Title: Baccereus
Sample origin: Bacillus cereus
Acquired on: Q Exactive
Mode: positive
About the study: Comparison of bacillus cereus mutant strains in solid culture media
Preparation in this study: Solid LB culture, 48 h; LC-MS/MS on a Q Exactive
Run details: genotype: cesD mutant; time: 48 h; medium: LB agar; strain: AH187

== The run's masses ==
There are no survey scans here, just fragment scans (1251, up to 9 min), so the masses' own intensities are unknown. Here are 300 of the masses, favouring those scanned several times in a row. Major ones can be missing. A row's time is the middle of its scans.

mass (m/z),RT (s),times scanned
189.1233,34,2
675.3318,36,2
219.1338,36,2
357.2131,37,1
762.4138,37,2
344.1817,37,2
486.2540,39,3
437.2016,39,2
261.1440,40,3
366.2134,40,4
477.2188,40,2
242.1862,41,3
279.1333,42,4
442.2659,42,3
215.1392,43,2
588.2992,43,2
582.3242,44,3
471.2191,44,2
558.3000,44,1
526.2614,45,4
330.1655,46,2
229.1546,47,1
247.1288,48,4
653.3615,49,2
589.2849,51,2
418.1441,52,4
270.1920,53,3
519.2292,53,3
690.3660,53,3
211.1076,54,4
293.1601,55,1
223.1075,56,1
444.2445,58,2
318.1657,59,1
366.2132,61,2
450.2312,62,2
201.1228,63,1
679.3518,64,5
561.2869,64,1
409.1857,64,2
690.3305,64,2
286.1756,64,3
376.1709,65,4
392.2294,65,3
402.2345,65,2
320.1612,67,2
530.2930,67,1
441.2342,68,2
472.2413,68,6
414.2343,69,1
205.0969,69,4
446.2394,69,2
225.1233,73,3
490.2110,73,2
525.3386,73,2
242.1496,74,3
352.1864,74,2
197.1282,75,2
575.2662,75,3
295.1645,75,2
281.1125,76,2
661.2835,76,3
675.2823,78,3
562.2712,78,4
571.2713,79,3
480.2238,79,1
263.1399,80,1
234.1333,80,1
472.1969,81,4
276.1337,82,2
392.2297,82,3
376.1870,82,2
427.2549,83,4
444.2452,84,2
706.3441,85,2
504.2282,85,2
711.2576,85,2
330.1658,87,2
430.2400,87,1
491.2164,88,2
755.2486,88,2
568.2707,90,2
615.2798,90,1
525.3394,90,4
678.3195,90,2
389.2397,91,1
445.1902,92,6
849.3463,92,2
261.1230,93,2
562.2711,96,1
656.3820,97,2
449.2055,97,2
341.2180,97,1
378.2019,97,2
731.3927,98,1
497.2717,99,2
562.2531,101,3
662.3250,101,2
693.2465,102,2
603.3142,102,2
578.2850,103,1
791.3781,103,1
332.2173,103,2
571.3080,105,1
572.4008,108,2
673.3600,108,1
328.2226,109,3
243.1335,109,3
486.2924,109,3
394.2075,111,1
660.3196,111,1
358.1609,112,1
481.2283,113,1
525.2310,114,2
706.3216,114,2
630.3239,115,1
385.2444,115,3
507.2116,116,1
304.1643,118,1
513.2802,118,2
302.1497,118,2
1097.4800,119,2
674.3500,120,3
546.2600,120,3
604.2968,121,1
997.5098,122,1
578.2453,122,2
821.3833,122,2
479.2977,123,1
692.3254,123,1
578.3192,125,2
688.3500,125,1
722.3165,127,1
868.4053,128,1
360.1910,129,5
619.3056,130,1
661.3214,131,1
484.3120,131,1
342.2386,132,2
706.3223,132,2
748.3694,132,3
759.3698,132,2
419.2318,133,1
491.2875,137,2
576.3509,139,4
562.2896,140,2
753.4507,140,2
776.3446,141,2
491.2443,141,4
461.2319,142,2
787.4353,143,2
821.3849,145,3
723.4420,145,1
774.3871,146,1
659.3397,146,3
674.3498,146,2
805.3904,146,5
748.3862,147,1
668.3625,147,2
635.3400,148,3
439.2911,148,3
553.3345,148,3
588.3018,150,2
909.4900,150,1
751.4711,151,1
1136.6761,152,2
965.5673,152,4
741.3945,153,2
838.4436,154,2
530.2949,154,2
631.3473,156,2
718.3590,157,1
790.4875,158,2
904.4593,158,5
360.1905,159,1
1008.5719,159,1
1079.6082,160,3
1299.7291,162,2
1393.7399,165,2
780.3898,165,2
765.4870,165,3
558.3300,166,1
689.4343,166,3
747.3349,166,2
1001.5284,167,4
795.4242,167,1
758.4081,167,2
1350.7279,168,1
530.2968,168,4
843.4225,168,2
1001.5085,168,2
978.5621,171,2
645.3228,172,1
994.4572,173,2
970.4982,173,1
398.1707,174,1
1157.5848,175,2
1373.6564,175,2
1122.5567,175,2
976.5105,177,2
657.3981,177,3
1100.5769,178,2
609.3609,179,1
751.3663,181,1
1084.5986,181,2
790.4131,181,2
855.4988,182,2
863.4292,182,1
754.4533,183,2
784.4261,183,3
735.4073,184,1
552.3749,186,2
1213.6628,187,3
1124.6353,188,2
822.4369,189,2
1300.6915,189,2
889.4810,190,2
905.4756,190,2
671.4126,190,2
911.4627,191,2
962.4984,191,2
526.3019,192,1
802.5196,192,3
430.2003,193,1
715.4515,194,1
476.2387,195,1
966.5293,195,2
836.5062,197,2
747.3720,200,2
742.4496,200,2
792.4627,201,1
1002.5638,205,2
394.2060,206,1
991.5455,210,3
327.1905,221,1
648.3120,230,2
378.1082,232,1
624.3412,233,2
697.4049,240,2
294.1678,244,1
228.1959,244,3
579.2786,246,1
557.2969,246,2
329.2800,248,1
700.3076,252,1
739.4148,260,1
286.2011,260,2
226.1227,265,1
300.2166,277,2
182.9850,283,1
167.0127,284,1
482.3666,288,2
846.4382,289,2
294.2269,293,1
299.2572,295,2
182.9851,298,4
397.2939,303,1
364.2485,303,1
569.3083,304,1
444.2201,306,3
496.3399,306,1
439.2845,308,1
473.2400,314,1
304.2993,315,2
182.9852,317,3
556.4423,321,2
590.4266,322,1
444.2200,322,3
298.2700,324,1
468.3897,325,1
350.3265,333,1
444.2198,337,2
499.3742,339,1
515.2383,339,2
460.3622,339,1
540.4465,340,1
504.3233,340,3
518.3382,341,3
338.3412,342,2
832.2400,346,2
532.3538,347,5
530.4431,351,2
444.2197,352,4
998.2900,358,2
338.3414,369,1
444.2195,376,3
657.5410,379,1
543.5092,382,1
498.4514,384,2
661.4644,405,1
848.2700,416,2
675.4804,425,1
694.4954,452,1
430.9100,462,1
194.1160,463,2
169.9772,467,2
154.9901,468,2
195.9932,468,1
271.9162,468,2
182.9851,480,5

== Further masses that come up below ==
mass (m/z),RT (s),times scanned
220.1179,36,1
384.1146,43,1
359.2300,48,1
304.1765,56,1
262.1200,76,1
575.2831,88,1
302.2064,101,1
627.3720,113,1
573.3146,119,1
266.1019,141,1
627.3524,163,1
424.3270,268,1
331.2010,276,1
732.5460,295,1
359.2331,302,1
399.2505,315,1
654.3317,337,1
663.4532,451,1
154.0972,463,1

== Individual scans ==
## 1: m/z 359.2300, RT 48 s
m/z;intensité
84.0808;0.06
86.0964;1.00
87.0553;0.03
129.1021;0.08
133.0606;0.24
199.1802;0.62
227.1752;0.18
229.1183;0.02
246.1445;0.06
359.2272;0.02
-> [M+H]+ of C16H30N4O5; a weak lead is Ile-Leu-Asn, CCC(C)C(N)C(=O)NC(CC(C)C)C(=O)NC(CC(N)=O)C(=O)O or something close to it.
Peak assignments:
- 359.2272 precursor
- 246.1445 C10H20N3O4+
- 227.1752 C12H23N2O2+
- 199.1802 C11H23N2O+
- 133.0606 C4H9N2O3+
- 129.1021 C6H13N2O+
- 86.0964 C5H12N+
- 84.0808 C5H10N+
Ranked candidates for C16H30N4O5 [M+H]+:
- Ile-Leu-Asn, CCC(C)C(N)C(=O)NC(CC(C)C)C(=O)NC(CC(N)=O)C(=O)O 0.11
- Leu-Leu-Asn, CC(C)CC(N)C(=O)NC(CC(C)C)C(=O)NC(CC(N)=O)C(=O)O 0.06
- Leu-Ile-Asn, CCC(C)C(NC(=O)C(N)CC(C)C)C(=O)NC(CC(N)=O)C(=O)O 0.05
- Ile-Ile-Asn, CCC(C)C(N)C(=O)NC(C(=O)NC(CC(N)=O)C(=O)O)C(C)CC 0.05
- something else 0.73

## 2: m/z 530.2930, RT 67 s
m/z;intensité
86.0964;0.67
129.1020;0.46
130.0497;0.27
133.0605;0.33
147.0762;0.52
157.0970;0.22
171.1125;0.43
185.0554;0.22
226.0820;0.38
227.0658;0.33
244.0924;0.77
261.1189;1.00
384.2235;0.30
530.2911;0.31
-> [M+H]+ of C22H39N7O8; a weak lead is CCC(C)C(N)C(=O)NCC(=O)NC(C(=O)NC(CC(N)=O)C(=O)NC(CCC(N)=O)C(=O)O)C(C)C or something close to it. Class: Polypeptides.
Peak assignments:
- 530.2911 precursor
- 384.2235 C17H30N5O5+
- 261.1189 C9H17N4O5+
- 227.0658 C9H11N2O5+
- 185.0554 C7H9N2O4+
- 171.1125 C8H15N2O2+
- 157.0970 C7H13N2O2+
- 147.0762 C5H11N2O3+
- 133.0605 C4H9N2O3+
- 130.0497 C5H8NO3+
- 129.1020 C6H13N2O+
- 86.0964 C5H12N+
Ranked candidates for C22H39N7O8 [M+H]+:
- CCC(C)C(N)C(=O)NCC(=O)NC(C(=O)NC(CC(N)=O)C(=O)NC(CCC(N)=O)C(=O)O)C(C)C 0.11
- CC(C)CC(N)C(=O)NCC(=O)NC(C(=O)NC(CC(N)=O)C(=O)NC(CCC(N)=O)C(=O)O)C(C)C (in silico) 0.03
- something else 0.86

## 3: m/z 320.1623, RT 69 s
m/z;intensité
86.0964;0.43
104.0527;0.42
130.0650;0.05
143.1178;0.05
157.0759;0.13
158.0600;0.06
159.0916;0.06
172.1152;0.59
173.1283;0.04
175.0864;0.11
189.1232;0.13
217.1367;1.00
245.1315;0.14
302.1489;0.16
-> [M+H]+ of C13H25N3O4S; a weak lead is Met-Leu-Gly, CSCCC(N)C(=O)NC(CC(C)C)C(=O)NCC(=O)O or something close to it.
Peak assignments:
- 245.1315 C11H21N2O2S+ (C2H5NO2 lost)
- 217.1367 C10H21N2OS+
- 189.1232 C8H17N2O3+
- 175.0864 C10H11N2O+
- 173.1283 C8H17N2O2+
- 172.1152 C9H18NS+
- 159.0916 C10H11N2+
- 158.0600 C10H8NO+
- 157.0759 C10H9N2+
- 143.1178 C7H15N2O+
- 130.0650 C9H8N+
- 104.0527 C4H10NS+
- 86.0964 C5H12N+
Ranked candidates for C13H25N3O4S [M+H]+:
- Met-Leu-Gly, CSCCC(N)C(=O)NC(CC(C)C)C(=O)NCC(=O)O 0.18
- Met-Ile-Gly, CCC(C)C(NC(=O)C(N)CCSC)C(=O)NCC(=O)O 0.11
- something else 0.71

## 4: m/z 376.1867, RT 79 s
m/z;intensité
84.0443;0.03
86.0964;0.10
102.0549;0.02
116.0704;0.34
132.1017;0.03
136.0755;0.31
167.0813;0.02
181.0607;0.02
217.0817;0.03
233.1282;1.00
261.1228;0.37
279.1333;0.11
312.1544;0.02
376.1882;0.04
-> Likely Pro-Tyr-Pro, O=C(NC(Cc1ccc(O)cc1)C(=O)N1CCCC1C(=O)O)C1CCCN1 or a close isomer (C19H25N3O5, [M+H]+).
Peak assignments:
- 376.1882 precursor
- 279.1333 C14H19N2O4+ (C5H7NO lost)
- 261.1228 C14H17N2O3+
- 233.1282 C13H17N2O2+
- 136.0755 C8H10NO+
- 116.0704 C5H10NO2+
- 86.0964 C5H12N+

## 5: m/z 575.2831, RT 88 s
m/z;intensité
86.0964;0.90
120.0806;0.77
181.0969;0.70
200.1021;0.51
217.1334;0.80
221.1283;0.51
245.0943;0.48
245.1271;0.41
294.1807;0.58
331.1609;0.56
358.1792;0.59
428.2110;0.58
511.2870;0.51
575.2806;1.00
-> Likely NC(=O)CCC(NC(=O)C1CCCN1C(=O)C1CCCN1C(=O)C(N)Cc1ccccc1)C(=O)NC(CO)C(=O)O or a close isomer (C27H38N6O8, [M+H]+). Class: Polypeptides.
Peak assignments:
- 575.2806 precursor
- 428.2110 C18H30N5O7+
- 358.1792 C24H24NO2+
- 331.1609 C13H23N4O6+
- 294.1807 C15H24N3O3+
- 245.0943 C16H11N3+•
- 221.1283 C12H17N2O2+
- 217.1334 C13H17N2O+
- 200.1021 C8H14N3O3+
- 181.0969 C9H13N2O2+
- 120.0806 C8H10N+
- 86.0964 C5H12N+

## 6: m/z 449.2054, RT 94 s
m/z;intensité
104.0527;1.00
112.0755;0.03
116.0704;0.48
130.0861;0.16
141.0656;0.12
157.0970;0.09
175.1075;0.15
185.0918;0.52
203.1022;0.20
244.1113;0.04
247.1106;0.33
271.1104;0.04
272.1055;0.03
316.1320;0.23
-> [M+H]+ of C18H32N4O7S; a weak lead is CSCCC(NC(=O)C(NC(=O)C(N)C(C)O)C(C)O)C(=O)N1CCCC1C(=O)O or something close to it. Class: Carboxylic acids and derivatives.
Peak assignments:
- 316.1320 C13H22N3O4S+
- 271.1104 C12H19N2O3S+
- 247.1106 C10H19N2O3S+
- 203.1022 C8H15N2O4+
- 185.0918 C8H13N2O3+
- 175.1075 C7H15N2O3+
- 157.0970 C7H13N2O2+
- 141.0656 C6H9N2O2+
- 130.0861 C6H12NO2+
- 116.0704 C5H10NO2+
- 104.0527 C4H10NS+

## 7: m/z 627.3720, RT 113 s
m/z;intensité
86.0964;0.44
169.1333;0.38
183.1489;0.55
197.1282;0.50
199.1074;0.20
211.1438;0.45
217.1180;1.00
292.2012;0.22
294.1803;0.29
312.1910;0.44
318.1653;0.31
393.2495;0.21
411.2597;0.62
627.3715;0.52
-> [M+H]+ of C29H50N6O9; a weak lead is CCC(C)C(NC(=O)C1CCCN1C(=O)C(N)C(C)C)C(=O)NC(C(=O)N1CCCC1C(=O)NC(C(=O)O)C(C)O)C(C)O or something close to it. Class: Polypeptides.
Peak assignments:
- 627.3715 precursor
- 318.1653 C13H24N3O6+
- 312.1910 C15H26N3O4+
- 294.1803 C15H24N3O3+
- 292.2012 C16H26N3O2+
- 217.1180 C9H17N2O4+
- 211.1438 C11H19N2O2+
- 199.1074 C9H15N2O3+
- 197.1282 C10H17N2O2+
- 183.1489 C10H19N2O+
- 169.1333 C9H17N2O+
- 86.0964 C5H12N+
Ranked candidates for C29H50N6O9 [M+H]+:
- CCC(C)C(NC(=O)C1CCCN1C(=O)C(N)C(C)C)C(=O)NC(C(=O)N1CCCC1C(=O)NC(C(=O)O)C(C)O)C(C)O 0.26
- CC(C)CC(NC(=O)C1CCCN1C(=O)C(N)C(C)C)C(=O)NC(C(=O)N1CCCC1C(=O)NC(C(=O)O)C(C)O)C(C)O (in silico) 0.06
- something else 0.68

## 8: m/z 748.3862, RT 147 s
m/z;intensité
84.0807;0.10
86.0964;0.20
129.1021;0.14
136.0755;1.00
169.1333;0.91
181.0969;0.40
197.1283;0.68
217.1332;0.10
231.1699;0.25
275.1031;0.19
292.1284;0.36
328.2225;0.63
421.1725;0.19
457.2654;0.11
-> [M+H]+ of C35H53N7O11; a weak lead is CC(C)CC(NC(=O)C(NC(=O)C1CCCN1C(=O)C(CCC(=O)O)NC(=O)C(CCC(N)=O)NC(=O)C(N)Cc1ccc(O)cc1)C(C)C)C(=O)O or something close to it. Class: Carboxylic acids and derivatives.
Peak assignments:
- 292.1284 C14H18N3O4+
- 231.1699 C11H23N2O3+
- 217.1332 C13H17N2O+
- 197.1283 C10H17N2O2+
- 181.0969 C9H13N2O2+
- 169.1333 C9H17N2O+
- 136.0755 C8H10NO+
- 129.1021 C6H13N2O+
- 86.0964 C5H12N+
- 84.0807 C5H10N+
Ranked candidates for C35H53N7O11 [M+H]+:
- CC(C)CC(NC(=O)C(NC(=O)C1CCCN1C(=O)C(CCC(=O)O)NC(=O)C(CCC(N)=O)NC(=O)C(N)Cc1ccc(O)cc1)C(C)C)C(=O)O 0.37
- something else 0.63

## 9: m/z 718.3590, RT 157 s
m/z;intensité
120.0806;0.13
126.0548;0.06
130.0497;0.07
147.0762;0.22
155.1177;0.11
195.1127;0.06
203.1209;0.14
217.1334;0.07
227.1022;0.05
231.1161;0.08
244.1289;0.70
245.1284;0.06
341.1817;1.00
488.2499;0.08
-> [M+H]+ of C34H51N7O8S; a weak lead is CSCCC(NC(=O)C(N)C(C)C)C(=O)NC(Cc1ccccc1)C(=O)N1CCCC1C(=O)N1CCCC1C(=O)NC(CCC(N)=O)C(=O)O or something close to it. Class: Polypeptides.
Peak assignments:
- 341.1817 C15H25N4O5+
- 245.1284 C14H17N2O2+
- 227.1022 C10H15N2O4+
- 217.1334 C13H17N2O+
- 203.1209 C9H19N2OS+
- 195.1127 C10H15N2O2+
- 155.1177 C8H15N2O+
- 147.0762 C5H11N2O3+
- 130.0497 C5H8NO3+
- 126.0548 C6H8NO2+
- 120.0806 C8H10N+

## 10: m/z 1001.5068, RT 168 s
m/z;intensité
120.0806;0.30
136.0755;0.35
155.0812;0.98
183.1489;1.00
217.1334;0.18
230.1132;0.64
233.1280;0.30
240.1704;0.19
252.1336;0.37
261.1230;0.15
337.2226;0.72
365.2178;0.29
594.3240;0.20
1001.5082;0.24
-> [M+H]+ of C50H68N10O12; a weak lead is CCC(C)C(NC(=O)C1CCCN1C(=O)CNC(=O)C1CCCN1C(=O)C(Cc1ccccc1)NC(=O)C1CCCN1C(=O)C(N)Cc1ccc(O)cc1)C(=O)N1CCCC1C(=O)NC(CC(N)=O)C(=O)O or something close to it.
Peak assignments:
- 1001.5082 precursor
- 261.1230 C14H17N2O3+
- 252.1336 C12H18N3O3+
- 240.1704 C12H22N3O2+
- 233.1280 C13H17N2O2+
- 217.1334 C13H17N2O+
- 183.1489 C10H19N2O+
- 155.0812 C7H11N2O2+
- 136.0755 C8H10NO+
- 120.0806 C8H10N+
Ranked candidates for C50H68N10O12 [M+H]+:
- CCC(C)C(NC(=O)C1CCCN1C(=O)CNC(=O)C1CCCN1C(=O)C(Cc1ccccc1)NC(=O)C1CCCN1C(=O)C(N)Cc1ccc(O)cc1)C(=O)N1CCCC1C(=O)NC(CC(N)=O)C(=O)O 0.39
- something else 0.61

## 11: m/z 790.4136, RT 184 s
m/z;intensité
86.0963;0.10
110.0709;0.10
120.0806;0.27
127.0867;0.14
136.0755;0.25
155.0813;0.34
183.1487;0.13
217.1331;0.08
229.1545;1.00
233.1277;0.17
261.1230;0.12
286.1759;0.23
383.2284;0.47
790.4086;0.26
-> Likely CCC(C)C(NC(=O)C1CCCN1C(=O)CNC(=O)C1CCCN1C(=O)C(Cc1ccccc1)NC(=O)C1CCCN1C(=O)C(N)Cc1ccc(O)cc1)C(=O)O or a close isomer (C41H55N7O9, [M+H]+).
Peak assignments:
- 790.4086 precursor
- 261.1230 C14H17N2O3+
- 233.1277 C13H17N2O2+
- 229.1545 C11H21N2O3+
- 217.1331 C13H17N2O+
- 183.1487 C10H19N2O+
- 155.0813 C7H11N2O2+
- 136.0755 C8H10NO+
- 127.0867 C6H11N2O+
- 120.0806 C8H10N+
- 110.0709 C5H8N3+
- 86.0963 C5H12N+

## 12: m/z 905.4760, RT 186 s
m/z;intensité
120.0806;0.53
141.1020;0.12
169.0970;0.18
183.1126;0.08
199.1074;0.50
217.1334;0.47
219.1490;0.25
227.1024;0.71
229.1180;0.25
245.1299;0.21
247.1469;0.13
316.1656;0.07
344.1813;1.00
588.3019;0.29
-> [M+H]+ of C46H64N8O11; a weak lead is CC(NC(=O)C(NC(=O)C(N)Cc1ccccc1)C(C)C)C(=O)N1CCCC1C(=O)NC(Cc1ccccc1)C(=O)N1CCCC1C(=O)NC(CCC(=O)O)C(=O)NC(C(=O)O)C(C)C or something close to it. Class: Carboxylic acids and derivatives.
Peak assignments:
- 588.3019 C29H42N5O8+
- 316.1656 C17H22N3O3+
- 247.1469 C19H19+
- 219.1490 C13H19N2O+
- 217.1334 C13H17N2O+
- 199.1074 C9H15N2O3+
- 183.1126 C9H15N2O2+
- 169.0970 C8H13N2O2+
- 141.1020 C7H13N2O+
- 120.0806 C8H10N+

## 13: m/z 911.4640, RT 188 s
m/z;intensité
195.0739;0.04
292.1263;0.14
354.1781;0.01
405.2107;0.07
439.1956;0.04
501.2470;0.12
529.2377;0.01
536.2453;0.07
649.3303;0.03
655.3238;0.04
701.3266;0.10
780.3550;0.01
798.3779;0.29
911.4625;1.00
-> [M+Na]+ of C46H64N8O10; a weak lead is CCC(C)C(NC(=O)C1CCCN1C(=O)CNC(=O)C1CCCN1C(=O)C(Cc1ccccc1)NC(=O)C1CCCN1C(=O)C(Cc1ccc(O)cc1)NC(=O)C(N)C(C)C)C(=O)O or something close to it. Class: Carboxylic acids and derivatives.

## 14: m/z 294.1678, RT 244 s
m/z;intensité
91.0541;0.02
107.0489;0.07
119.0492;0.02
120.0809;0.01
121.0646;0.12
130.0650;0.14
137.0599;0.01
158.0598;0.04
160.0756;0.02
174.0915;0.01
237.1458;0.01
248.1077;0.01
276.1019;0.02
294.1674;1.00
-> Tentatively the lipid FA 12:1;O amide of glycine (C14H25NO4, [M+Na]+). This ion alone may not settle the call.
Peak assignments:
- 294.1674 precursor
- 237.1458 C12H22NaO3+ (C2H3NO lost)
- 174.0915 C11H12NO+
- 160.0756 C10H10NO+
- 137.0599 C8H9O2+
- 130.0650 C9H8N+
- 121.0646 C8H9O+
- 120.0809 C8H10N+
- 119.0492 C8H7O+
- 107.0489 C7H7O+
- 91.0541 C7H7+

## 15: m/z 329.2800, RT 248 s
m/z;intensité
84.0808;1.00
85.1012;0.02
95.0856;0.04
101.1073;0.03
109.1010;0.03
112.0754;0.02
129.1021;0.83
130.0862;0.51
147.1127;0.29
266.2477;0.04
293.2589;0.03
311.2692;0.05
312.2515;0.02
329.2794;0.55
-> [M+H]+ of C18H36N2O3; a weak lead is Lauroyl Lysine, CCCCCCCCCCCC(=O)NCCCCC(N)C(=O)O or something close to it. Class: Carboxylic acids and derivatives.
Peak assignments:
- 329.2794 precursor
- 311.2692 C18H35N2O2+ (H2O lost)
- 147.1127 C6H15N2O2+
- 130.0862 C6H12NO2+
- 129.1021 C6H13N2O+
- 95.0856 C7H11+
- 84.0808 C5H10N+

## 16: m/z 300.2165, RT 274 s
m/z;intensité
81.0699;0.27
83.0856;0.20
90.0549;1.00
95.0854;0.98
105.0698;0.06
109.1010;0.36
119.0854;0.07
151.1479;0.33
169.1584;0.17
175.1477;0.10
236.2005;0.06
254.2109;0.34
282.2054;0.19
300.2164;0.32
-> Tentatively the lipid FA 13:1;O amide of alanine (C16H29NO4, [M+H]+).
Peak assignments:
- 300.2164 precursor
- 282.2054 C16H28NO3+ (H2O lost)
- 254.2109 C15H28NO2+ (CH2O2 lost)
- 236.2005 C15H26NO+ (CH2O2 + H2O lost)
- 175.1477 C13H19+
- 169.1584 C11H21O+
- 151.1479 C11H19+
- 119.0854 C9H11+
- 109.1010 C8H13+
- 105.0698 C8H9+
- 95.0854 C7H11+
- 90.0549 C3H8NO2+
- 83.0856 C6H11+
- 81.0699 C6H9+

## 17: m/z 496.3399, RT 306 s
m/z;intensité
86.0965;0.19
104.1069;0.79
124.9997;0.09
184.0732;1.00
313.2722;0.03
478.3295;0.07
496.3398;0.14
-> lysophosphatidylcholine; LPC 16:0; C24H50NO7P; [M+H]+.
Peak assignments:
- 496.3398 precursor
- 478.3295 C24H49NO6P+ (H2O lost)
- 184.0732 C5H15NO4P+
- 124.9997 C2H6O4P+
- 104.1069 C5H14NO+
- 86.0965 C5H12N+

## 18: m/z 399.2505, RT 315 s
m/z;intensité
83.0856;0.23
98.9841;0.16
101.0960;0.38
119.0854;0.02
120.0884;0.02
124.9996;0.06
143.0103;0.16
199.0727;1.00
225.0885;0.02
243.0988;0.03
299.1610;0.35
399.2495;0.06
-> [M+H]+, C18H39O7P, CCCCOCCOP(=O)(OCCOCCCC)OCCOCCCC, Tri(butoxyethyl)phosphate [level 2] Stereochemistry is not determined. Class: Organic acids and derivatives > Organic phosphoric acids and derivatives.
Peak assignments:
- 399.2495 precursor
- 299.1610 C12H28O6P+ from *OP(=O)(OCCOCCCC)OCCOCCCC
- 243.0988 C8H20O6P+
- 225.0885 C8H18O5P+
- 199.0727 C6H16O5P+
- 143.0103 C2H8O5P+
- 124.9996 C2H6O4P+
- 101.0960 C6H13O+ from *CCOCCCC
- 98.9841 H4O4P+
- 83.0856 C6H11+

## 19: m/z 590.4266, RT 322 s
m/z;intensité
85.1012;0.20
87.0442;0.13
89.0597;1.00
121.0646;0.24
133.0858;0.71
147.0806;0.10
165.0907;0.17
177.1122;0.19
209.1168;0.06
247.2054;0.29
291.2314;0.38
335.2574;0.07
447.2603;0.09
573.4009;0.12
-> [M+NH4]+ of C31H56O9; a weak lead is CCCCCCCCCc1ccc(OCCOCCOCCOCCOCCOCCOCCOCCO)cc1 or something close to it. Class: Phenol ethers.
Peak assignments:
- 573.4009 C31H57O9+ (NH3 lost)
- 447.2603 C22H39O9+
- 291.2314 C19H31O2+
- 247.2054 C17H27O+
- 209.1168 C12H17O3+
- 165.0907 C10H13O2+
- 147.0806 C10H11O+
- 121.0646 C8H9O+
- 87.0442 C4H7O2+
- 85.1012 C6H13+
Ranked candidates for C31H56O9 [M+NH4]+:
- CCCCCCCCCc1ccc(OCCOCCOCCOCCOCCOCCOCCOCCO)cc1 0.30
- CCCCCCC(C)(C)c1ccc(OCCOCCOCCOCCOCCOCCOCCOCCO)cc1 0.20
- something else 0.50

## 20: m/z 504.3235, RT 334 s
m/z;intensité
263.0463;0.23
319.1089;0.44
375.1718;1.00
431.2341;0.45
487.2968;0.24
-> Tentatively CC(C)(C)c1cc2c(c(C(C)(C)C)c1)OP(=O)(O)Oc1c(cc(C(C)(C)C)cc1C(C)(C)C)C2 (C29H43O4P, [M+NH4]+).
Peak assignments:
- 487.2968 C29H44O4P+ (NH3 lost)
- 431.2341 C25H36O4P+ (C4H11N lost)
- 375.1718 C21H28O4P+
- 319.1089 C17H20O4P+
- 263.0463 C13H12O4P+
Ranked candidates for C29H43O4P [M+NH4]+:
- CC(C)(C)c1cc2c(c(C(C)(C)C)c1)OP(=O)(O)Oc1c(cc(C(C)(C)C)cc1C(C)(C)C)C2 0.63
- something else 0.37

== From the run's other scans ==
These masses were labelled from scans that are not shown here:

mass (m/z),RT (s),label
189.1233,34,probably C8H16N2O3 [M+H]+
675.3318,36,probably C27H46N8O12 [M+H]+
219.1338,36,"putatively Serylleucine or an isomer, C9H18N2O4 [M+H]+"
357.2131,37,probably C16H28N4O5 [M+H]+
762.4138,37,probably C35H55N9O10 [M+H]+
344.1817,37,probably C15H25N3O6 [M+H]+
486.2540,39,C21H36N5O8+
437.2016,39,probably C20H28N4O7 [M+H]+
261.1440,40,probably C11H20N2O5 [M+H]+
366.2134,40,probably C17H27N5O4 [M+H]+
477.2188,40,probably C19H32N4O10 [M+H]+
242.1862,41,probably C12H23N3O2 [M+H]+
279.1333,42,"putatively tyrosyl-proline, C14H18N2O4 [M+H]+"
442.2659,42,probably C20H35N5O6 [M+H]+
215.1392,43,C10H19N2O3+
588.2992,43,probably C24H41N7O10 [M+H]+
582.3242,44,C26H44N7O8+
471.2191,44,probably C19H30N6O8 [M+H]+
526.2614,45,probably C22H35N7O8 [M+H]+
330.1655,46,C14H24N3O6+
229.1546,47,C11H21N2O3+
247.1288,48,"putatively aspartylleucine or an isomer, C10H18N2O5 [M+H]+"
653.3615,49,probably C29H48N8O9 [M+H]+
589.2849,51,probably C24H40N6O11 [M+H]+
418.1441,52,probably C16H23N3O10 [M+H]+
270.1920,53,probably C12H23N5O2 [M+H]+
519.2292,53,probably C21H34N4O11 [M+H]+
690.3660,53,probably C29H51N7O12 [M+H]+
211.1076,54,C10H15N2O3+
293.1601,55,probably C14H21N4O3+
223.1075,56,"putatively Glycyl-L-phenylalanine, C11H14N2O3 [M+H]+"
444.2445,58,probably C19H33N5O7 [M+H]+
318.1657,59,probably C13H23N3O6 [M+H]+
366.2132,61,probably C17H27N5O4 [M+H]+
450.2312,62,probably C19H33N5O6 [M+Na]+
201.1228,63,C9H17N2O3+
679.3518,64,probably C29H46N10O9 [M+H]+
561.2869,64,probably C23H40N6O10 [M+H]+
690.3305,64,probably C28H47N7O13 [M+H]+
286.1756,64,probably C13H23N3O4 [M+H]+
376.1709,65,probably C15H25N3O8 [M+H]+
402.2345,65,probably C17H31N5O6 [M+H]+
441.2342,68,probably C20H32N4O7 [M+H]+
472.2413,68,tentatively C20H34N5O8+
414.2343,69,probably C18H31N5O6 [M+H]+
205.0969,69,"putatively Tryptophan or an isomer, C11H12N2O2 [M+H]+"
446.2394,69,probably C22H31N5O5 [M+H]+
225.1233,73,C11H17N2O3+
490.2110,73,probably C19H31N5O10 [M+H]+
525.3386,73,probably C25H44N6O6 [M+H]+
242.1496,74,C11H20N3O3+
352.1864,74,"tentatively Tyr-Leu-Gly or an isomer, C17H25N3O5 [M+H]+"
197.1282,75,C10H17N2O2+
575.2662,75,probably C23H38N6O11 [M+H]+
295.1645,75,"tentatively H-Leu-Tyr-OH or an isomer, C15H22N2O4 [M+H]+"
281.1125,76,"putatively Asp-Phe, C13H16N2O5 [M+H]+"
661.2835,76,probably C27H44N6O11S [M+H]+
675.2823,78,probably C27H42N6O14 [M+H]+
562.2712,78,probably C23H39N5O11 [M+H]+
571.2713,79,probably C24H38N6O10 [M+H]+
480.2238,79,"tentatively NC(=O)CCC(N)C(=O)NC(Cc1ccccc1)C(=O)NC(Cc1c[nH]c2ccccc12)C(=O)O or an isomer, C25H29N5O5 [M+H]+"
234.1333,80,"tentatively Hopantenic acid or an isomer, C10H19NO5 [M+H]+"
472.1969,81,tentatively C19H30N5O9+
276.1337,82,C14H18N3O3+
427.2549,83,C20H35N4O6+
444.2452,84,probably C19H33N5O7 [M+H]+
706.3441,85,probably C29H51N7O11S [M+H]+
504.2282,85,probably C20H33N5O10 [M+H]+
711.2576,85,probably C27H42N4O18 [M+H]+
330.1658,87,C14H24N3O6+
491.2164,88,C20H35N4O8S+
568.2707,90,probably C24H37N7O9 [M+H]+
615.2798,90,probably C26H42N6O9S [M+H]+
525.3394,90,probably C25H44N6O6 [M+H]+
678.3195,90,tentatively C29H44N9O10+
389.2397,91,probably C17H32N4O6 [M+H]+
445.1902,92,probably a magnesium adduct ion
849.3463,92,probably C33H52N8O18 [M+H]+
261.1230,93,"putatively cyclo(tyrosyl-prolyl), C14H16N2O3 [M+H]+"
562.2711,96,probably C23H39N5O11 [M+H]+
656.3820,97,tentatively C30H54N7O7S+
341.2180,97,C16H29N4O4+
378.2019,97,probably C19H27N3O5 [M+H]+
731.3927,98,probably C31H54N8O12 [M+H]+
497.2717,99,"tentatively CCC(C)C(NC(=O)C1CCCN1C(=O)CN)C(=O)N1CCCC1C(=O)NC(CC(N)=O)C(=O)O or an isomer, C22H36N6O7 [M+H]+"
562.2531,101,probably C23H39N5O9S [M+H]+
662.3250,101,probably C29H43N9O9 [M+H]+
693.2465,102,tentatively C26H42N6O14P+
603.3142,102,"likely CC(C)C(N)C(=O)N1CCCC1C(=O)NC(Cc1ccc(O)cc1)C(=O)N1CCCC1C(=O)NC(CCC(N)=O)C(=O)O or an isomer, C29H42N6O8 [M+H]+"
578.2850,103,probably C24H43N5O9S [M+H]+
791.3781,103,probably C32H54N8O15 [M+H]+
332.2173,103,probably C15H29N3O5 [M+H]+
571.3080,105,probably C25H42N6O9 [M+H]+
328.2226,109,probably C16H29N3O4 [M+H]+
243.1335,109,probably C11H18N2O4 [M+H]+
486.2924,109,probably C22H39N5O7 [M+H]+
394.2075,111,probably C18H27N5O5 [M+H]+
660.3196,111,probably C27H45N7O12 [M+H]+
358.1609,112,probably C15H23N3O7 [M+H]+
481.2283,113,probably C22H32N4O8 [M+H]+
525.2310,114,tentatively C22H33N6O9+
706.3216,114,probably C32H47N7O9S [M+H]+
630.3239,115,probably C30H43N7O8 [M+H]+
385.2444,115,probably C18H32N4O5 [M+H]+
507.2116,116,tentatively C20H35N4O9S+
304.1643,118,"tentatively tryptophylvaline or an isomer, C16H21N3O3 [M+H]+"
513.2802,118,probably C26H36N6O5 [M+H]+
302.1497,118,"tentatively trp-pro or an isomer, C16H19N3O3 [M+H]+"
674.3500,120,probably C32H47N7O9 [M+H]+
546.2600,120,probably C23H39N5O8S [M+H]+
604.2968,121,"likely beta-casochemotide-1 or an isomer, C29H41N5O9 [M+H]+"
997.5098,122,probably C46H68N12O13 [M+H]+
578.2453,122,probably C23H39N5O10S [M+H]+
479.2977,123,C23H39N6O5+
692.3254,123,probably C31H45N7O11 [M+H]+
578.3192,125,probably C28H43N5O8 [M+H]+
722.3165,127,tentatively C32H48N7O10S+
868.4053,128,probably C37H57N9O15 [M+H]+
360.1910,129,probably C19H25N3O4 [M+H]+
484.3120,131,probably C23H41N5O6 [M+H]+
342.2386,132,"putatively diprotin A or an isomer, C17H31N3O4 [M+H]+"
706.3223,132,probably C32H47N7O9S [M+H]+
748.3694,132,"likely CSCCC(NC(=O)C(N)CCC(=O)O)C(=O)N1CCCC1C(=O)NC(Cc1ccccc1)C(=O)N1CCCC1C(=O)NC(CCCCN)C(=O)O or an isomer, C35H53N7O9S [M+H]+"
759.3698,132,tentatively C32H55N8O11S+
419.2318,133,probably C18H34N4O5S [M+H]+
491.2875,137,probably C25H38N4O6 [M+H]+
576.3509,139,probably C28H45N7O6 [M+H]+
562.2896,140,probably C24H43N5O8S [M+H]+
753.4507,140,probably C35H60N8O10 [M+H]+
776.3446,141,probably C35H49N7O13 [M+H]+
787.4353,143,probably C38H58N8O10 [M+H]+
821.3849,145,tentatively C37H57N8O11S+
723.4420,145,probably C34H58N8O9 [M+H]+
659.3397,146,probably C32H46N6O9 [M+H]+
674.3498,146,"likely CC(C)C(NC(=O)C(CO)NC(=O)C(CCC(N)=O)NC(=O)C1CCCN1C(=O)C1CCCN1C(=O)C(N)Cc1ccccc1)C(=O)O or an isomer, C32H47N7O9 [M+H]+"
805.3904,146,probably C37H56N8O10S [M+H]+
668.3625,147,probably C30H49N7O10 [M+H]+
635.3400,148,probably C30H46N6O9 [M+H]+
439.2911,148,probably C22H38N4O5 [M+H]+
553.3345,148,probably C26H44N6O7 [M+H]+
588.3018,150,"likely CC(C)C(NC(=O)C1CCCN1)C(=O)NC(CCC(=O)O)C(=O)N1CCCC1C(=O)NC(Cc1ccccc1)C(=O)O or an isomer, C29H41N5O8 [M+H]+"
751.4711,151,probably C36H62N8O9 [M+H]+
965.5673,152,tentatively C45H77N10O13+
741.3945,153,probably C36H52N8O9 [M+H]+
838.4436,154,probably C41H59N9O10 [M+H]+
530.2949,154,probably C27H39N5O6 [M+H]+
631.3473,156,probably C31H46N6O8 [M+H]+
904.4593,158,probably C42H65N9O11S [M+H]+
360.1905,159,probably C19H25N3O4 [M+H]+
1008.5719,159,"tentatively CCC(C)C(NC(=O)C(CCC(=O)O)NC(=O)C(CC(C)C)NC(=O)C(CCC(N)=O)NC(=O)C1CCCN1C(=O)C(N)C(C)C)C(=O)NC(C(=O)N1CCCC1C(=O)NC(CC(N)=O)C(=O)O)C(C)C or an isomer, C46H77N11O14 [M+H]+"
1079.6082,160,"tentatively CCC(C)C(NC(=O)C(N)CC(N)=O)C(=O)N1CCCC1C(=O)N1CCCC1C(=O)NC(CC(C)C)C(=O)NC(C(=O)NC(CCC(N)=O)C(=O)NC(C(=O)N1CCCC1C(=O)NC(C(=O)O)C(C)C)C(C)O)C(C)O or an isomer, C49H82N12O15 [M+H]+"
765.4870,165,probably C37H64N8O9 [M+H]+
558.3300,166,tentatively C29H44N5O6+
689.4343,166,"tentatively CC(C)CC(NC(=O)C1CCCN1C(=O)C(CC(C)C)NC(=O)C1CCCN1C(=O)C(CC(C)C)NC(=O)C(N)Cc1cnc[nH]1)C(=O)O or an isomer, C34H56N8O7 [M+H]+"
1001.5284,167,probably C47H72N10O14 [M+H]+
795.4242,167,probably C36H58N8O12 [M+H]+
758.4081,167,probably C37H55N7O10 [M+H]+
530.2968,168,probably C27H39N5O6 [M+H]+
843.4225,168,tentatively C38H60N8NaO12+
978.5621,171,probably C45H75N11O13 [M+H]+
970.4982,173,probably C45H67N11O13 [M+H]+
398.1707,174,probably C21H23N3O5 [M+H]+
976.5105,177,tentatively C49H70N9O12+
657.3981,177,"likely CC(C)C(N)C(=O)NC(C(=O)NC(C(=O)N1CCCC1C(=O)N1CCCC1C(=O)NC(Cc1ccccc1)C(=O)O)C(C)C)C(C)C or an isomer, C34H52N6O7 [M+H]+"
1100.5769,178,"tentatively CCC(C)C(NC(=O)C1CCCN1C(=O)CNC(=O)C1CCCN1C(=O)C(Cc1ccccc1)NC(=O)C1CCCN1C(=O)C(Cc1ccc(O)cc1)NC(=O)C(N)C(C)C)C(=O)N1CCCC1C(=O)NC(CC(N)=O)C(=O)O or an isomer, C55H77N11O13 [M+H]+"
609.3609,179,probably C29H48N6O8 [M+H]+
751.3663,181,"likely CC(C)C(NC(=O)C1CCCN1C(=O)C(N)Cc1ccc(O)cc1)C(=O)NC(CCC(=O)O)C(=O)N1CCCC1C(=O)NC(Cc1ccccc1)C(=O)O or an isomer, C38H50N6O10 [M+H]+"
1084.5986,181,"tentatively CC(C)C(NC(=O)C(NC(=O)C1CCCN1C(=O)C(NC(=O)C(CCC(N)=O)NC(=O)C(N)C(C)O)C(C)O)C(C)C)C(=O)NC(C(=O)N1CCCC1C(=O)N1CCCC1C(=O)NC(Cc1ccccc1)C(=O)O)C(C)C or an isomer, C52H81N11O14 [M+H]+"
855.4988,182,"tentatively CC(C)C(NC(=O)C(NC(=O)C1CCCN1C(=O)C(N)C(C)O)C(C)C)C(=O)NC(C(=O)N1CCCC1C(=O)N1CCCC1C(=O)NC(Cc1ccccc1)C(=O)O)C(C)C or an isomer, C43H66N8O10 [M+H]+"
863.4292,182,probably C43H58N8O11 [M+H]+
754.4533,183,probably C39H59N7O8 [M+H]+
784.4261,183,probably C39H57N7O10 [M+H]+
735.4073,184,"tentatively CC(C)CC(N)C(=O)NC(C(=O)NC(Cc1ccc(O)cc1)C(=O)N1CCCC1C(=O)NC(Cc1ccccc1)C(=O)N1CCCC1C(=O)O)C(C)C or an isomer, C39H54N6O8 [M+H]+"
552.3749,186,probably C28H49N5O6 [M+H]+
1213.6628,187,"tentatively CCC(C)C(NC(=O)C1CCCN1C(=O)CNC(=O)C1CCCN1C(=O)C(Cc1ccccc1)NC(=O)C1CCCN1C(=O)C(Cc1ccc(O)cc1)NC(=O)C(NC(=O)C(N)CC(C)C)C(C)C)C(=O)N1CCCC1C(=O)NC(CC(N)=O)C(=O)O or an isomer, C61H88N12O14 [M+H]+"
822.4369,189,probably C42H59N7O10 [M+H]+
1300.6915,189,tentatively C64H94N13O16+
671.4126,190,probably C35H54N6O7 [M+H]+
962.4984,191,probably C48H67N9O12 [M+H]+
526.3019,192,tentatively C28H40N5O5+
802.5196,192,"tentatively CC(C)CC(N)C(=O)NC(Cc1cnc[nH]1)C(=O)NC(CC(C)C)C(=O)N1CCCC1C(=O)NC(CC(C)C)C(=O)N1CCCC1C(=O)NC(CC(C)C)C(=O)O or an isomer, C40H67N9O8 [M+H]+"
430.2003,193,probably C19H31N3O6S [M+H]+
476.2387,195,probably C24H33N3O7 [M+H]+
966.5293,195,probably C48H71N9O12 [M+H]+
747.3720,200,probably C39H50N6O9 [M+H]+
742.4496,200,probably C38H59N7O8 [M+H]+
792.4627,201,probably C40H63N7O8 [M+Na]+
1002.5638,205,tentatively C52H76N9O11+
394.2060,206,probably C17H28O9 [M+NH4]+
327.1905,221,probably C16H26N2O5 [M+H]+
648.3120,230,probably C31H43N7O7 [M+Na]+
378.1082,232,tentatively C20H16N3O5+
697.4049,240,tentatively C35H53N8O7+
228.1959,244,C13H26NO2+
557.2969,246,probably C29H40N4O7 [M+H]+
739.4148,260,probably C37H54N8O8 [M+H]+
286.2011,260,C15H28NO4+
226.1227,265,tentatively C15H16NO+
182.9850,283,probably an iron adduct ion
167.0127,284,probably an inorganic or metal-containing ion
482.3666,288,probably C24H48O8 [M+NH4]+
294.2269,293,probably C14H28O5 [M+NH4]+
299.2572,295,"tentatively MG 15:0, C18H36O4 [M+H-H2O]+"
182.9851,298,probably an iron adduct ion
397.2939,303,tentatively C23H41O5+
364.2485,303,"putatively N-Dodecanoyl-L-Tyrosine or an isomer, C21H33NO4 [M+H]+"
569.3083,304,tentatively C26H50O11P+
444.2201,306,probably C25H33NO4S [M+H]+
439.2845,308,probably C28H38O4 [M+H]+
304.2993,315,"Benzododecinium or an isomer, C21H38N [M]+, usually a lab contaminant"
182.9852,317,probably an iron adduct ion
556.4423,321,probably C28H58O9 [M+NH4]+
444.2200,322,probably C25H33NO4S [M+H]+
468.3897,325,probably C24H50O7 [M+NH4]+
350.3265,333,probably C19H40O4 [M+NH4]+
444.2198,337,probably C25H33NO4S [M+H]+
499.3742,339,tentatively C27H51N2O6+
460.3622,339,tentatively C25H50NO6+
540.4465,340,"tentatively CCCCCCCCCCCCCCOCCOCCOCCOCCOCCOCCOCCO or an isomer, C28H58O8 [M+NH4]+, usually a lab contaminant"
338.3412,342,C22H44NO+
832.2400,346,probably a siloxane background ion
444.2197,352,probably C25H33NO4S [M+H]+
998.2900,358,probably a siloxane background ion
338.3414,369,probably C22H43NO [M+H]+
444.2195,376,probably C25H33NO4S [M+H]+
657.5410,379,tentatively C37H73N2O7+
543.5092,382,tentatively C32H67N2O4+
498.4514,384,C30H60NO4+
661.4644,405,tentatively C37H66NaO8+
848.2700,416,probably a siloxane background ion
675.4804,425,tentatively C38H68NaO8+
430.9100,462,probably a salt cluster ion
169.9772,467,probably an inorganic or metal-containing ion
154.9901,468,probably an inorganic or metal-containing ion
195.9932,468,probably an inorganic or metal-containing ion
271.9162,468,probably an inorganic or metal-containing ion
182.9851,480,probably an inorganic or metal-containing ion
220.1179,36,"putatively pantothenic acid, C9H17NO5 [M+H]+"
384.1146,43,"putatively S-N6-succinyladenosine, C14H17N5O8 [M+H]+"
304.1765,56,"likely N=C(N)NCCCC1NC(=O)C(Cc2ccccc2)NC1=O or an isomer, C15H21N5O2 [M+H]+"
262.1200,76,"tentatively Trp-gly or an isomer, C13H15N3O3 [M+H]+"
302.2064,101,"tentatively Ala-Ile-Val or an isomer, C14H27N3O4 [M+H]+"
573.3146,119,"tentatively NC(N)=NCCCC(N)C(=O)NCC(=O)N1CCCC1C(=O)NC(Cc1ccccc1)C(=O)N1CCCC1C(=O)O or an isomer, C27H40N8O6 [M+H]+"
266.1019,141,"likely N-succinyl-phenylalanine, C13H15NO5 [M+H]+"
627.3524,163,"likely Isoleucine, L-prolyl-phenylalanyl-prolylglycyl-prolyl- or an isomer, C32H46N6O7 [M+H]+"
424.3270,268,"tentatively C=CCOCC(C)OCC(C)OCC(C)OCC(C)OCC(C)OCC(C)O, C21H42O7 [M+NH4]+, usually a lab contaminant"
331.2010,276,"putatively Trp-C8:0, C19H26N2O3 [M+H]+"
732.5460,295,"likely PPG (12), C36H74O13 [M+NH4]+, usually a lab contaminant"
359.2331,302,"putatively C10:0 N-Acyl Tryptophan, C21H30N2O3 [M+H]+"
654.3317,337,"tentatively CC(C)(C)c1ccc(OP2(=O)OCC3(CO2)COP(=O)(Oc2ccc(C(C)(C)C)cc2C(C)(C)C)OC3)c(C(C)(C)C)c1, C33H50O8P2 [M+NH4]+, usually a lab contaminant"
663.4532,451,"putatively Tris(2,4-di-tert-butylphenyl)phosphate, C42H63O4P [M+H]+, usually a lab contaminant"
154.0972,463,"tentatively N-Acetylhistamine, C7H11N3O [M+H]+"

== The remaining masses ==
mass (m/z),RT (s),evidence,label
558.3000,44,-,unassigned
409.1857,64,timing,probably [2M+H]+ of the molecule that gives 205.0969 (putatively Tryptophan or an isomer)
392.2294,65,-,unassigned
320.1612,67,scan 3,"tentatively Met-Leu-Gly or an isomer, C13H25N3O4S [M+H]+"
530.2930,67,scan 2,"tentatively CCC(C)C(N)C(=O)NCC(=O)NC(C(=O)NC(CC(N)=O)C(=O)NC(CCC(N)=O)C(=O)O)C(C)C or an isomer, C22H39N7O8 [M+H]+"
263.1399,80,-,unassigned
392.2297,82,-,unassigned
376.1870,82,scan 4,"likely Pro-Tyr-Pro or an isomer, C19H25N3O5 [M+H]+"
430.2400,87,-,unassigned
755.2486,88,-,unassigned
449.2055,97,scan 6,"tentatively CSCCC(NC(=O)C(NC(=O)C(N)C(C)O)C(C)O)C(=O)N1CCCC1C(=O)O or an isomer, C18H32N4O7S [M+H]+"
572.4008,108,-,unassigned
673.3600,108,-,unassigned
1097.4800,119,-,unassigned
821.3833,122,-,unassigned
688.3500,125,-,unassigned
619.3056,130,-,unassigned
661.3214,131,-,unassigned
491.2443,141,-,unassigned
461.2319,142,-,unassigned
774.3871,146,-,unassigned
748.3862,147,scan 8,"tentatively CC(C)CC(NC(=O)C(NC(=O)C1CCCN1C(=O)C(CCC(=O)O)NC(=O)C(CCC(N)=O)NC(=O)C(N)Cc1ccc(O)cc1)C(C)C)C(=O)O or an isomer, C35H53N7O11 [M+H]+"
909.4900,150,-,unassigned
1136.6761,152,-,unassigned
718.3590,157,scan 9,"tentatively CSCCC(NC(=O)C(N)C(C)C)C(=O)NC(Cc1ccccc1)C(=O)N1CCCC1C(=O)N1CCCC1C(=O)NC(CCC(N)=O)C(=O)O or an isomer, C34H51N7O8S [M+H]+"
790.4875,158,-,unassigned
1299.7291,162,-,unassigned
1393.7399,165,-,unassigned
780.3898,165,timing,probably [M+Na]+ of the molecule that gives 758.4081 (C37H55N7O10)
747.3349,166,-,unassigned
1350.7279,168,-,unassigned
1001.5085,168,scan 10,"tentatively CCC(C)C(NC(=O)C1CCCN1C(=O)CNC(=O)C1CCCN1C(=O)C(Cc1ccccc1)NC(=O)C1CCCN1C(=O)C(N)Cc1ccc(O)cc1)C(=O)N1CCCC1C(=O)NC(CC(N)=O)C(=O)O or an isomer, C50H68N10O12 [M+H]+"
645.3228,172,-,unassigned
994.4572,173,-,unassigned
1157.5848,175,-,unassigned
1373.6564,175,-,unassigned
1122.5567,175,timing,probably [M+Na]+ of the molecule that gives 1100.5769 (C55H77N11O13)
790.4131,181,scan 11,"likely CCC(C)C(NC(=O)C1CCCN1C(=O)CNC(=O)C1CCCN1C(=O)C(Cc1ccccc1)NC(=O)C1CCCN1C(=O)C(N)Cc1ccc(O)cc1)C(=O)O or an isomer, C41H55N7O9 [M+H]+"
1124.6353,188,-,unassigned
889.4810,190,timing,probably [M+H]+ of the molecule that gives 911.4627 (C46H64N8O10)
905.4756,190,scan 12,"tentatively CC(NC(=O)C(NC(=O)C(N)Cc1ccccc1)C(C)C)C(=O)N1CCCC1C(=O)NC(Cc1ccccc1)C(=O)N1CCCC1C(=O)NC(CCC(=O)O)C(=O)NC(C(=O)O)C(C)C or an isomer, C46H64N8O11 [M+H]+"
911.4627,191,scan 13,"tentatively CCC(C)C(NC(=O)C1CCCN1C(=O)CNC(=O)C1CCCN1C(=O)C(Cc1ccccc1)NC(=O)C1CCCN1C(=O)C(Cc1ccc(O)cc1)NC(=O)C(N)C(C)C)C(=O)O or an isomer, C46H64N8O10 [M+Na]+"
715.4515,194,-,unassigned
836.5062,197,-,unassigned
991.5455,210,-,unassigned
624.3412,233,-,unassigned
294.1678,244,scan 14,"tentatively FA 12:1;O amide of glycine, C14H25NO4 [M+Na]+"
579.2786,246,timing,probably [M+Na]+ of the molecule that gives 557.2969 (C29H40N4O7)
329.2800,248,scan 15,"tentatively Lauroyl Lysine or an isomer, C18H36N2O3 [M+H]+"
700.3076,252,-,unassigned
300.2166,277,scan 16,"tentatively FA 13:1;O amide of alanine, C16H29NO4 [M+H]+"
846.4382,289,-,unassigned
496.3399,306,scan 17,"LPC 16:0, C24H50NO7P [M+H]+"
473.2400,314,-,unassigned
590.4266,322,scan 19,"tentatively CCCCCCCCCc1ccc(OCCOCCOCCOCCOCCOCCOCCOCCO)cc1 or an isomer, C31H56O9 [M+NH4]+, usually a lab contaminant"
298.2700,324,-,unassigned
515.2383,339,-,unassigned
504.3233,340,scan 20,"tentatively CC(C)(C)c1cc2c(c(C(C)(C)C)c1)OP(=O)(O)Oc1c(cc(C(C)(C)C)cc1C(C)(C)C)C2, C29H43O4P [M+NH4]+, usually a lab contaminant"
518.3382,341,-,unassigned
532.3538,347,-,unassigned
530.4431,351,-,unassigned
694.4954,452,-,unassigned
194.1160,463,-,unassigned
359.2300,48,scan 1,"tentatively Ile-Leu-Asn or an isomer, C16H30N4O5 [M+H]+"
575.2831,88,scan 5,"likely NC(=O)CCC(NC(=O)C1CCCN1C(=O)C1CCCN1C(=O)C(N)Cc1ccccc1)C(=O)NC(CO)C(=O)O or an isomer, C27H38N6O8 [M+H]+"
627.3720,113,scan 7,"tentatively CCC(C)C(NC(=O)C1CCCN1C(=O)C(N)C(C)C)C(=O)NC(C(=O)N1CCCC1C(=O)NC(C(=O)O)C(C)O)C(C)O or an isomer, C29H50N6O9 [M+H]+"
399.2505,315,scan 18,"putatively Tri(butoxyethyl)phosphate, C18H39O7P [M+H]+, usually a lab contaminant"

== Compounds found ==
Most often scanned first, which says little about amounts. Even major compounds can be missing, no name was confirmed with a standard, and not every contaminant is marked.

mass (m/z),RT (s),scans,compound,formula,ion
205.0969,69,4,putatively Tryptophan or an isomer,C11H12N2O2,[M+H]+
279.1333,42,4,putatively tyrosyl-proline,C14H18N2O4,[M+H]+
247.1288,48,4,putatively aspartylleucine or an isomer,C10H18N2O5,[M+H]+
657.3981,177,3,likely CC(C)C(N)C(=O)NC(C(=O)NC(C(=O)N1CCCC1C(=O)N1CCCC1C(=O)NC(Cc1ccccc1)C(=O)O)C(C)C)C(C)C or an isomer,C34H52N6O7,[M+H]+
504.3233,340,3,"tentatively CC(C)(C)c1cc2c(c(C(C)(C)C)c1)OP(=O)(O)Oc1c(cc(C(C)(C)C)cc1C(C)(C)C)C2, usually a lab contaminant",C29H43O4P,[M+NH4]+
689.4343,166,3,tentatively CC(C)CC(NC(=O)C1CCCN1C(=O)C(CC(C)C)NC(=O)C1CCCN1C(=O)C(CC(C)C)NC(=O)C(N)Cc1cnc[nH]1)C(=O)O or an isomer,C34H56N8O7,[M+H]+
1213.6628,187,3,tentatively CCC(C)C(NC(=O)C1CCCN1C(=O)CNC(=O)C1CCCN1C(=O)C(Cc1ccccc1)NC(=O)C1CCCN1C(=O)C(Cc1ccc(O)cc1)NC(=O)C(NC(=O)C(N)CC(C)C)C(C)C)C(=O)N1CCCC1C(=O)NC(CC(N)=O)C(=O)O or an isomer,C61H88N12O14,[M+H]+
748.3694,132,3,likely CSCCC(NC(=O)C(N)CCC(=O)O)C(=O)N1CCCC1C(=O)NC(Cc1ccccc1)C(=O)N1CCCC1C(=O)NC(CCCCN)C(=O)O or an isomer,C35H53N7O9S,[M+H]+
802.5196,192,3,tentatively CC(C)CC(N)C(=O)NC(Cc1cnc[nH]1)C(=O)NC(CC(C)C)C(=O)N1CCCC1C(=O)NC(CC(C)C)C(=O)N1CCCC1C(=O)NC(CC(C)C)C(=O)O or an isomer,C40H67N9O8,[M+H]+
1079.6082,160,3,tentatively CCC(C)C(NC(=O)C(N)CC(N)=O)C(=O)N1CCCC1C(=O)N1CCCC1C(=O)NC(CC(C)C)C(=O)NC(C(=O)NC(CCC(N)=O)C(=O)NC(C(=O)N1CCCC1C(=O)NC(C(=O)O)C(C)C)C(C)O)C(C)O or an isomer,C49H82N12O15,[M+H]+
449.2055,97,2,tentatively CSCCC(NC(=O)C(NC(=O)C(N)C(C)O)C(C)O)C(=O)N1CCCC1C(=O)O or an isomer,C18H32N4O7S,[M+H]+
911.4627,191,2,tentatively CCC(C)C(NC(=O)C1CCCN1C(=O)CNC(=O)C1CCCN1C(=O)C(Cc1ccccc1)NC(=O)C1CCCN1C(=O)C(Cc1ccc(O)cc1)NC(=O)C(N)C(C)C)C(=O)O or an isomer,C46H64N8O10,[M+Na]+
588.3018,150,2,likely CC(C)C(NC(=O)C1CCCN1)C(=O)NC(CCC(=O)O)C(=O)N1CCCC1C(=O)NC(Cc1ccccc1)C(=O)O or an isomer,C29H41N5O8,[M+H]+
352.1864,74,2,tentatively Tyr-Leu-Gly or an isomer,C17H25N3O5,[M+H]+
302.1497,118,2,tentatively trp-pro or an isomer,C16H19N3O3,[M+H]+
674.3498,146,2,likely CC(C)C(NC(=O)C(CO)NC(=O)C(CCC(N)=O)NC(=O)C1CCCN1C(=O)C1CCCN1C(=O)C(N)Cc1ccccc1)C(=O)O or an isomer,C32H47N7O9,[M+H]+
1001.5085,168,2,tentatively CCC(C)C(NC(=O)C1CCCN1C(=O)CNC(=O)C1CCCN1C(=O)C(Cc1ccccc1)NC(=O)C1CCCN1C(=O)C(N)Cc1ccc(O)cc1)C(=O)N1CCCC1C(=O)NC(CC(N)=O)C(=O)O or an isomer,C50H68N10O12,[M+H]+
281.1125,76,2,putatively Asp-Phe,C13H16N2O5,[M+H]+
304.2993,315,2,"Benzododecinium or an isomer, usually a lab contaminant",C21H38N,[M]+
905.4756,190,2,tentatively CC(NC(=O)C(NC(=O)C(N)Cc1ccccc1)C(C)C)C(=O)N1CCCC1C(=O)NC(Cc1ccccc1)C(=O)N1CCCC1C(=O)NC(CCC(=O)O)C(=O)NC(C(=O)O)C(C)C or an isomer,C46H64N8O11,[M+H]+
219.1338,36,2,putatively Serylleucine or an isomer,C9H18N2O4,[M+H]+
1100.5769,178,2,tentatively CCC(C)C(NC(=O)C1CCCN1C(=O)CNC(=O)C1CCCN1C(=O)C(Cc1ccccc1)NC(=O)C1CCCN1C(=O)C(Cc1ccc(O)cc1)NC(=O)C(N)C(C)C)C(=O)N1CCCC1C(=O)NC(CC(N)=O)C(=O)O or an isomer,C55H77N11O13,[M+H]+
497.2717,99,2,tentatively CCC(C)C(NC(=O)C1CCCN1C(=O)CN)C(=O)N1CCCC1C(=O)NC(CC(N)=O)C(=O)O or an isomer,C22H36N6O7,[M+H]+
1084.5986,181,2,tentatively CC(C)C(NC(=O)C(NC(=O)C1CCCN1C(=O)C(NC(=O)C(CCC(N)=O)NC(=O)C(N)C(C)O)C(C)O)C(C)C)C(=O)NC(C(=O)N1CCCC1C(=O)N1CCCC1C(=O)NC(Cc1ccccc1)C(=O)O)C(C)C or an isomer,C52H81N11O14,[M+H]+
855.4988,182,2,tentatively CC(C)C(NC(=O)C(NC(=O)C1CCCN1C(=O)C(N)C(C)O)C(C)C)C(=O)NC(C(=O)N1CCCC1C(=O)N1CCCC1C(=O)NC(Cc1ccccc1)C(=O)O)C(C)C or an isomer,C43H66N8O10,[M+H]+
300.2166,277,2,tentatively FA 13:1;O amide of alanine,C16H29NO4,[M+H]+
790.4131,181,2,likely CCC(C)C(NC(=O)C1CCCN1C(=O)CNC(=O)C1CCCN1C(=O)C(Cc1ccccc1)NC(=O)C1CCCN1C(=O)C(N)Cc1ccc(O)cc1)C(=O)O or an isomer,C41H55N7O9,[M+H]+
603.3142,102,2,likely CC(C)C(N)C(=O)N1CCCC1C(=O)NC(Cc1ccc(O)cc1)C(=O)N1CCCC1C(=O)NC(CCC(N)=O)C(=O)O or an isomer,C29H42N6O8,[M+H]+
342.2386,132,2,putatively diprotin A or an isomer,C17H31N3O4,[M+H]+
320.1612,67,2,tentatively Met-Leu-Gly or an isomer,C13H25N3O4S,[M+H]+
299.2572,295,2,tentatively MG 15:0,C18H36O4,[M+H-H2O]+
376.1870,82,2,likely Pro-Tyr-Pro or an isomer,C19H25N3O5,[M+H]+
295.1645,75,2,tentatively H-Leu-Tyr-OH or an isomer,C15H22N2O4,[M+H]+
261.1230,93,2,putatively cyclo(tyrosyl-prolyl),C14H16N2O3,[M+H]+
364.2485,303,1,putatively N-Dodecanoyl-L-Tyrosine or an isomer,C21H33NO4,[M+H]+
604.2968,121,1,likely beta-casochemotide-1 or an isomer,C29H41N5O9,[M+H]+
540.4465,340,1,"tentatively CCCCCCCCCCCCCCOCCOCCOCCOCCOCCOCCOCCO or an isomer, usually a lab contaminant",C28H58O8,[M+NH4]+
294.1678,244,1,tentatively FA 12:1;O amide of glycine,C14H25NO4,[M+Na]+
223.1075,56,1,putatively Glycyl-L-phenylalanine,C11H14N2O3,[M+H]+
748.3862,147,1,tentatively CC(C)CC(NC(=O)C(NC(=O)C1CCCN1C(=O)C(CCC(=O)O)NC(=O)C(CCC(N)=O)NC(=O)C(N)Cc1ccc(O)cc1)C(C)C)C(=O)O or an isomer,C35H53N7O11,[M+H]+
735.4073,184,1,tentatively CC(C)CC(N)C(=O)NC(C(=O)NC(Cc1ccc(O)cc1)C(=O)N1CCCC1C(=O)NC(Cc1ccccc1)C(=O)N1CCCC1C(=O)O)C(C)C or an isomer,C39H54N6O8,[M+H]+
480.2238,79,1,tentatively NC(=O)CCC(N)C(=O)NC(Cc1ccccc1)C(=O)NC(Cc1c[nH]c2ccccc12)C(=O)O or an isomer,C25H29N5O5,[M+H]+
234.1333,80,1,tentatively Hopantenic acid or an isomer,C10H19NO5,[M+H]+
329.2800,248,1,tentatively Lauroyl Lysine or an isomer,C18H36N2O3,[M+H]+
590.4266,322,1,"tentatively CCCCCCCCCc1ccc(OCCOCCOCCOCCOCCOCCOCCOCCO)cc1 or an isomer, usually a lab contaminant",C31H56O9,[M+NH4]+
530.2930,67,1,tentatively CCC(C)C(N)C(=O)NCC(=O)NC(C(=O)NC(CC(N)=O)C(=O)NC(CCC(N)=O)C(=O)O)C(C)C or an isomer,C22H39N7O8,[M+H]+
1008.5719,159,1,tentatively CCC(C)C(NC(=O)C(CCC(=O)O)NC(=O)C(CC(C)C)NC(=O)C(CCC(N)=O)NC(=O)C1CCCN1C(=O)C(N)C(C)C)C(=O)NC(C(=O)N1CCCC1C(=O)NC(CC(N)=O)C(=O)O)C(C)C or an isomer,C46H77N11O14,[M+H]+
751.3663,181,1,likely CC(C)C(NC(=O)C1CCCN1C(=O)C(N)Cc1ccc(O)cc1)C(=O)NC(CCC(=O)O)C(=O)N1CCCC1C(=O)NC(Cc1ccccc1)C(=O)O or an isomer,C38H50N6O10,[M+H]+
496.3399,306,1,LPC 16:0,C24H50NO7P,[M+H]+
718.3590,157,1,tentatively CSCCC(NC(=O)C(N)C(C)C)C(=O)NC(Cc1ccccc1)C(=O)N1CCCC1C(=O)N1CCCC1C(=O)NC(CCC(N)=O)C(=O)O or an isomer,C34H51N7O8S,[M+H]+
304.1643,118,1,tentatively tryptophylvaline or an isomer,C16H21N3O3,[M+H]+
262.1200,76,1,tentatively Trp-gly or an isomer,C13H15N3O3,[M+H]+
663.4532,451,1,"putatively Tris(2,4-di-tert-butylphenyl)phosphate, usually a lab contaminant",C42H63O4P,[M+H]+
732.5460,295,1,"likely PPG (12), usually a lab contaminant",C36H74O13,[M+NH4]+
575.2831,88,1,likely NC(=O)CCC(NC(=O)C1CCCN1C(=O)C1CCCN1C(=O)C(N)Cc1ccccc1)C(=O)NC(CO)C(=O)O or an isomer,C27H38N6O8,[M+H]+
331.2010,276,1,putatively Trp-C8:0,C19H26N2O3,[M+H]+
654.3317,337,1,"tentatively CC(C)(C)c1ccc(OP2(=O)OCC3(CO2)COP(=O)(Oc2ccc(C(C)(C)C)cc2C(C)(C)C)OC3)c(C(C)(C)C)c1, usually a lab contaminant",C33H50O8P2,[M+NH4]+
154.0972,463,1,tentatively N-Acetylhistamine,C7H11N3O,[M+H]+
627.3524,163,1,"likely Isoleucine, L-prolyl-phenylalanyl-prolylglycyl-prolyl- or an isomer",C32H46N6O7,[M+H]+
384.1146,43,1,putatively S-N6-succinyladenosine,C14H17N5O8,[M+H]+
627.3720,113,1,tentatively CCC(C)C(NC(=O)C1CCCN1C(=O)C(N)C(C)C)C(=O)NC(C(=O)N1CCCC1C(=O)NC(C(=O)O)C(C)O)C(C)O or an isomer,C29H50N6O9,[M+H]+
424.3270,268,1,"tentatively C=CCOCC(C)OCC(C)OCC(C)OCC(C)OCC(C)OCC(C)O, usually a lab contaminant",C21H42O7,[M+NH4]+
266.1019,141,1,likely N-succinyl-phenylalanine,C13H15NO5,[M+H]+
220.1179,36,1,putatively pantothenic acid,C9H17NO5,[M+H]+
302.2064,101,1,tentatively Ala-Ile-Val or an isomer,C14H27N3O4,[M+H]+
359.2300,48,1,tentatively Ile-Leu-Asn or an isomer,C16H30N4O5,[M+H]+
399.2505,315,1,"putatively Tri(butoxyethyl)phosphate, usually a lab contaminant",C18H39O7P,[M+H]+
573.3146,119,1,tentatively NC(N)=NCCCC(N)C(=O)NCC(=O)N1CCCC1C(=O)NC(Cc1ccccc1)C(=O)N1CCCC1C(=O)O or an isomer,C27H40N8O6,[M+H]+
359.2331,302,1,putatively C10:0 N-Acyl Tryptophan,C21H30N2O3,[M+H]+
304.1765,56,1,likely N=C(N)NCCCC1NC(=O)C(Cc2ccccc2)NC1=O or an isomer,C15H21N5O2,[M+H]+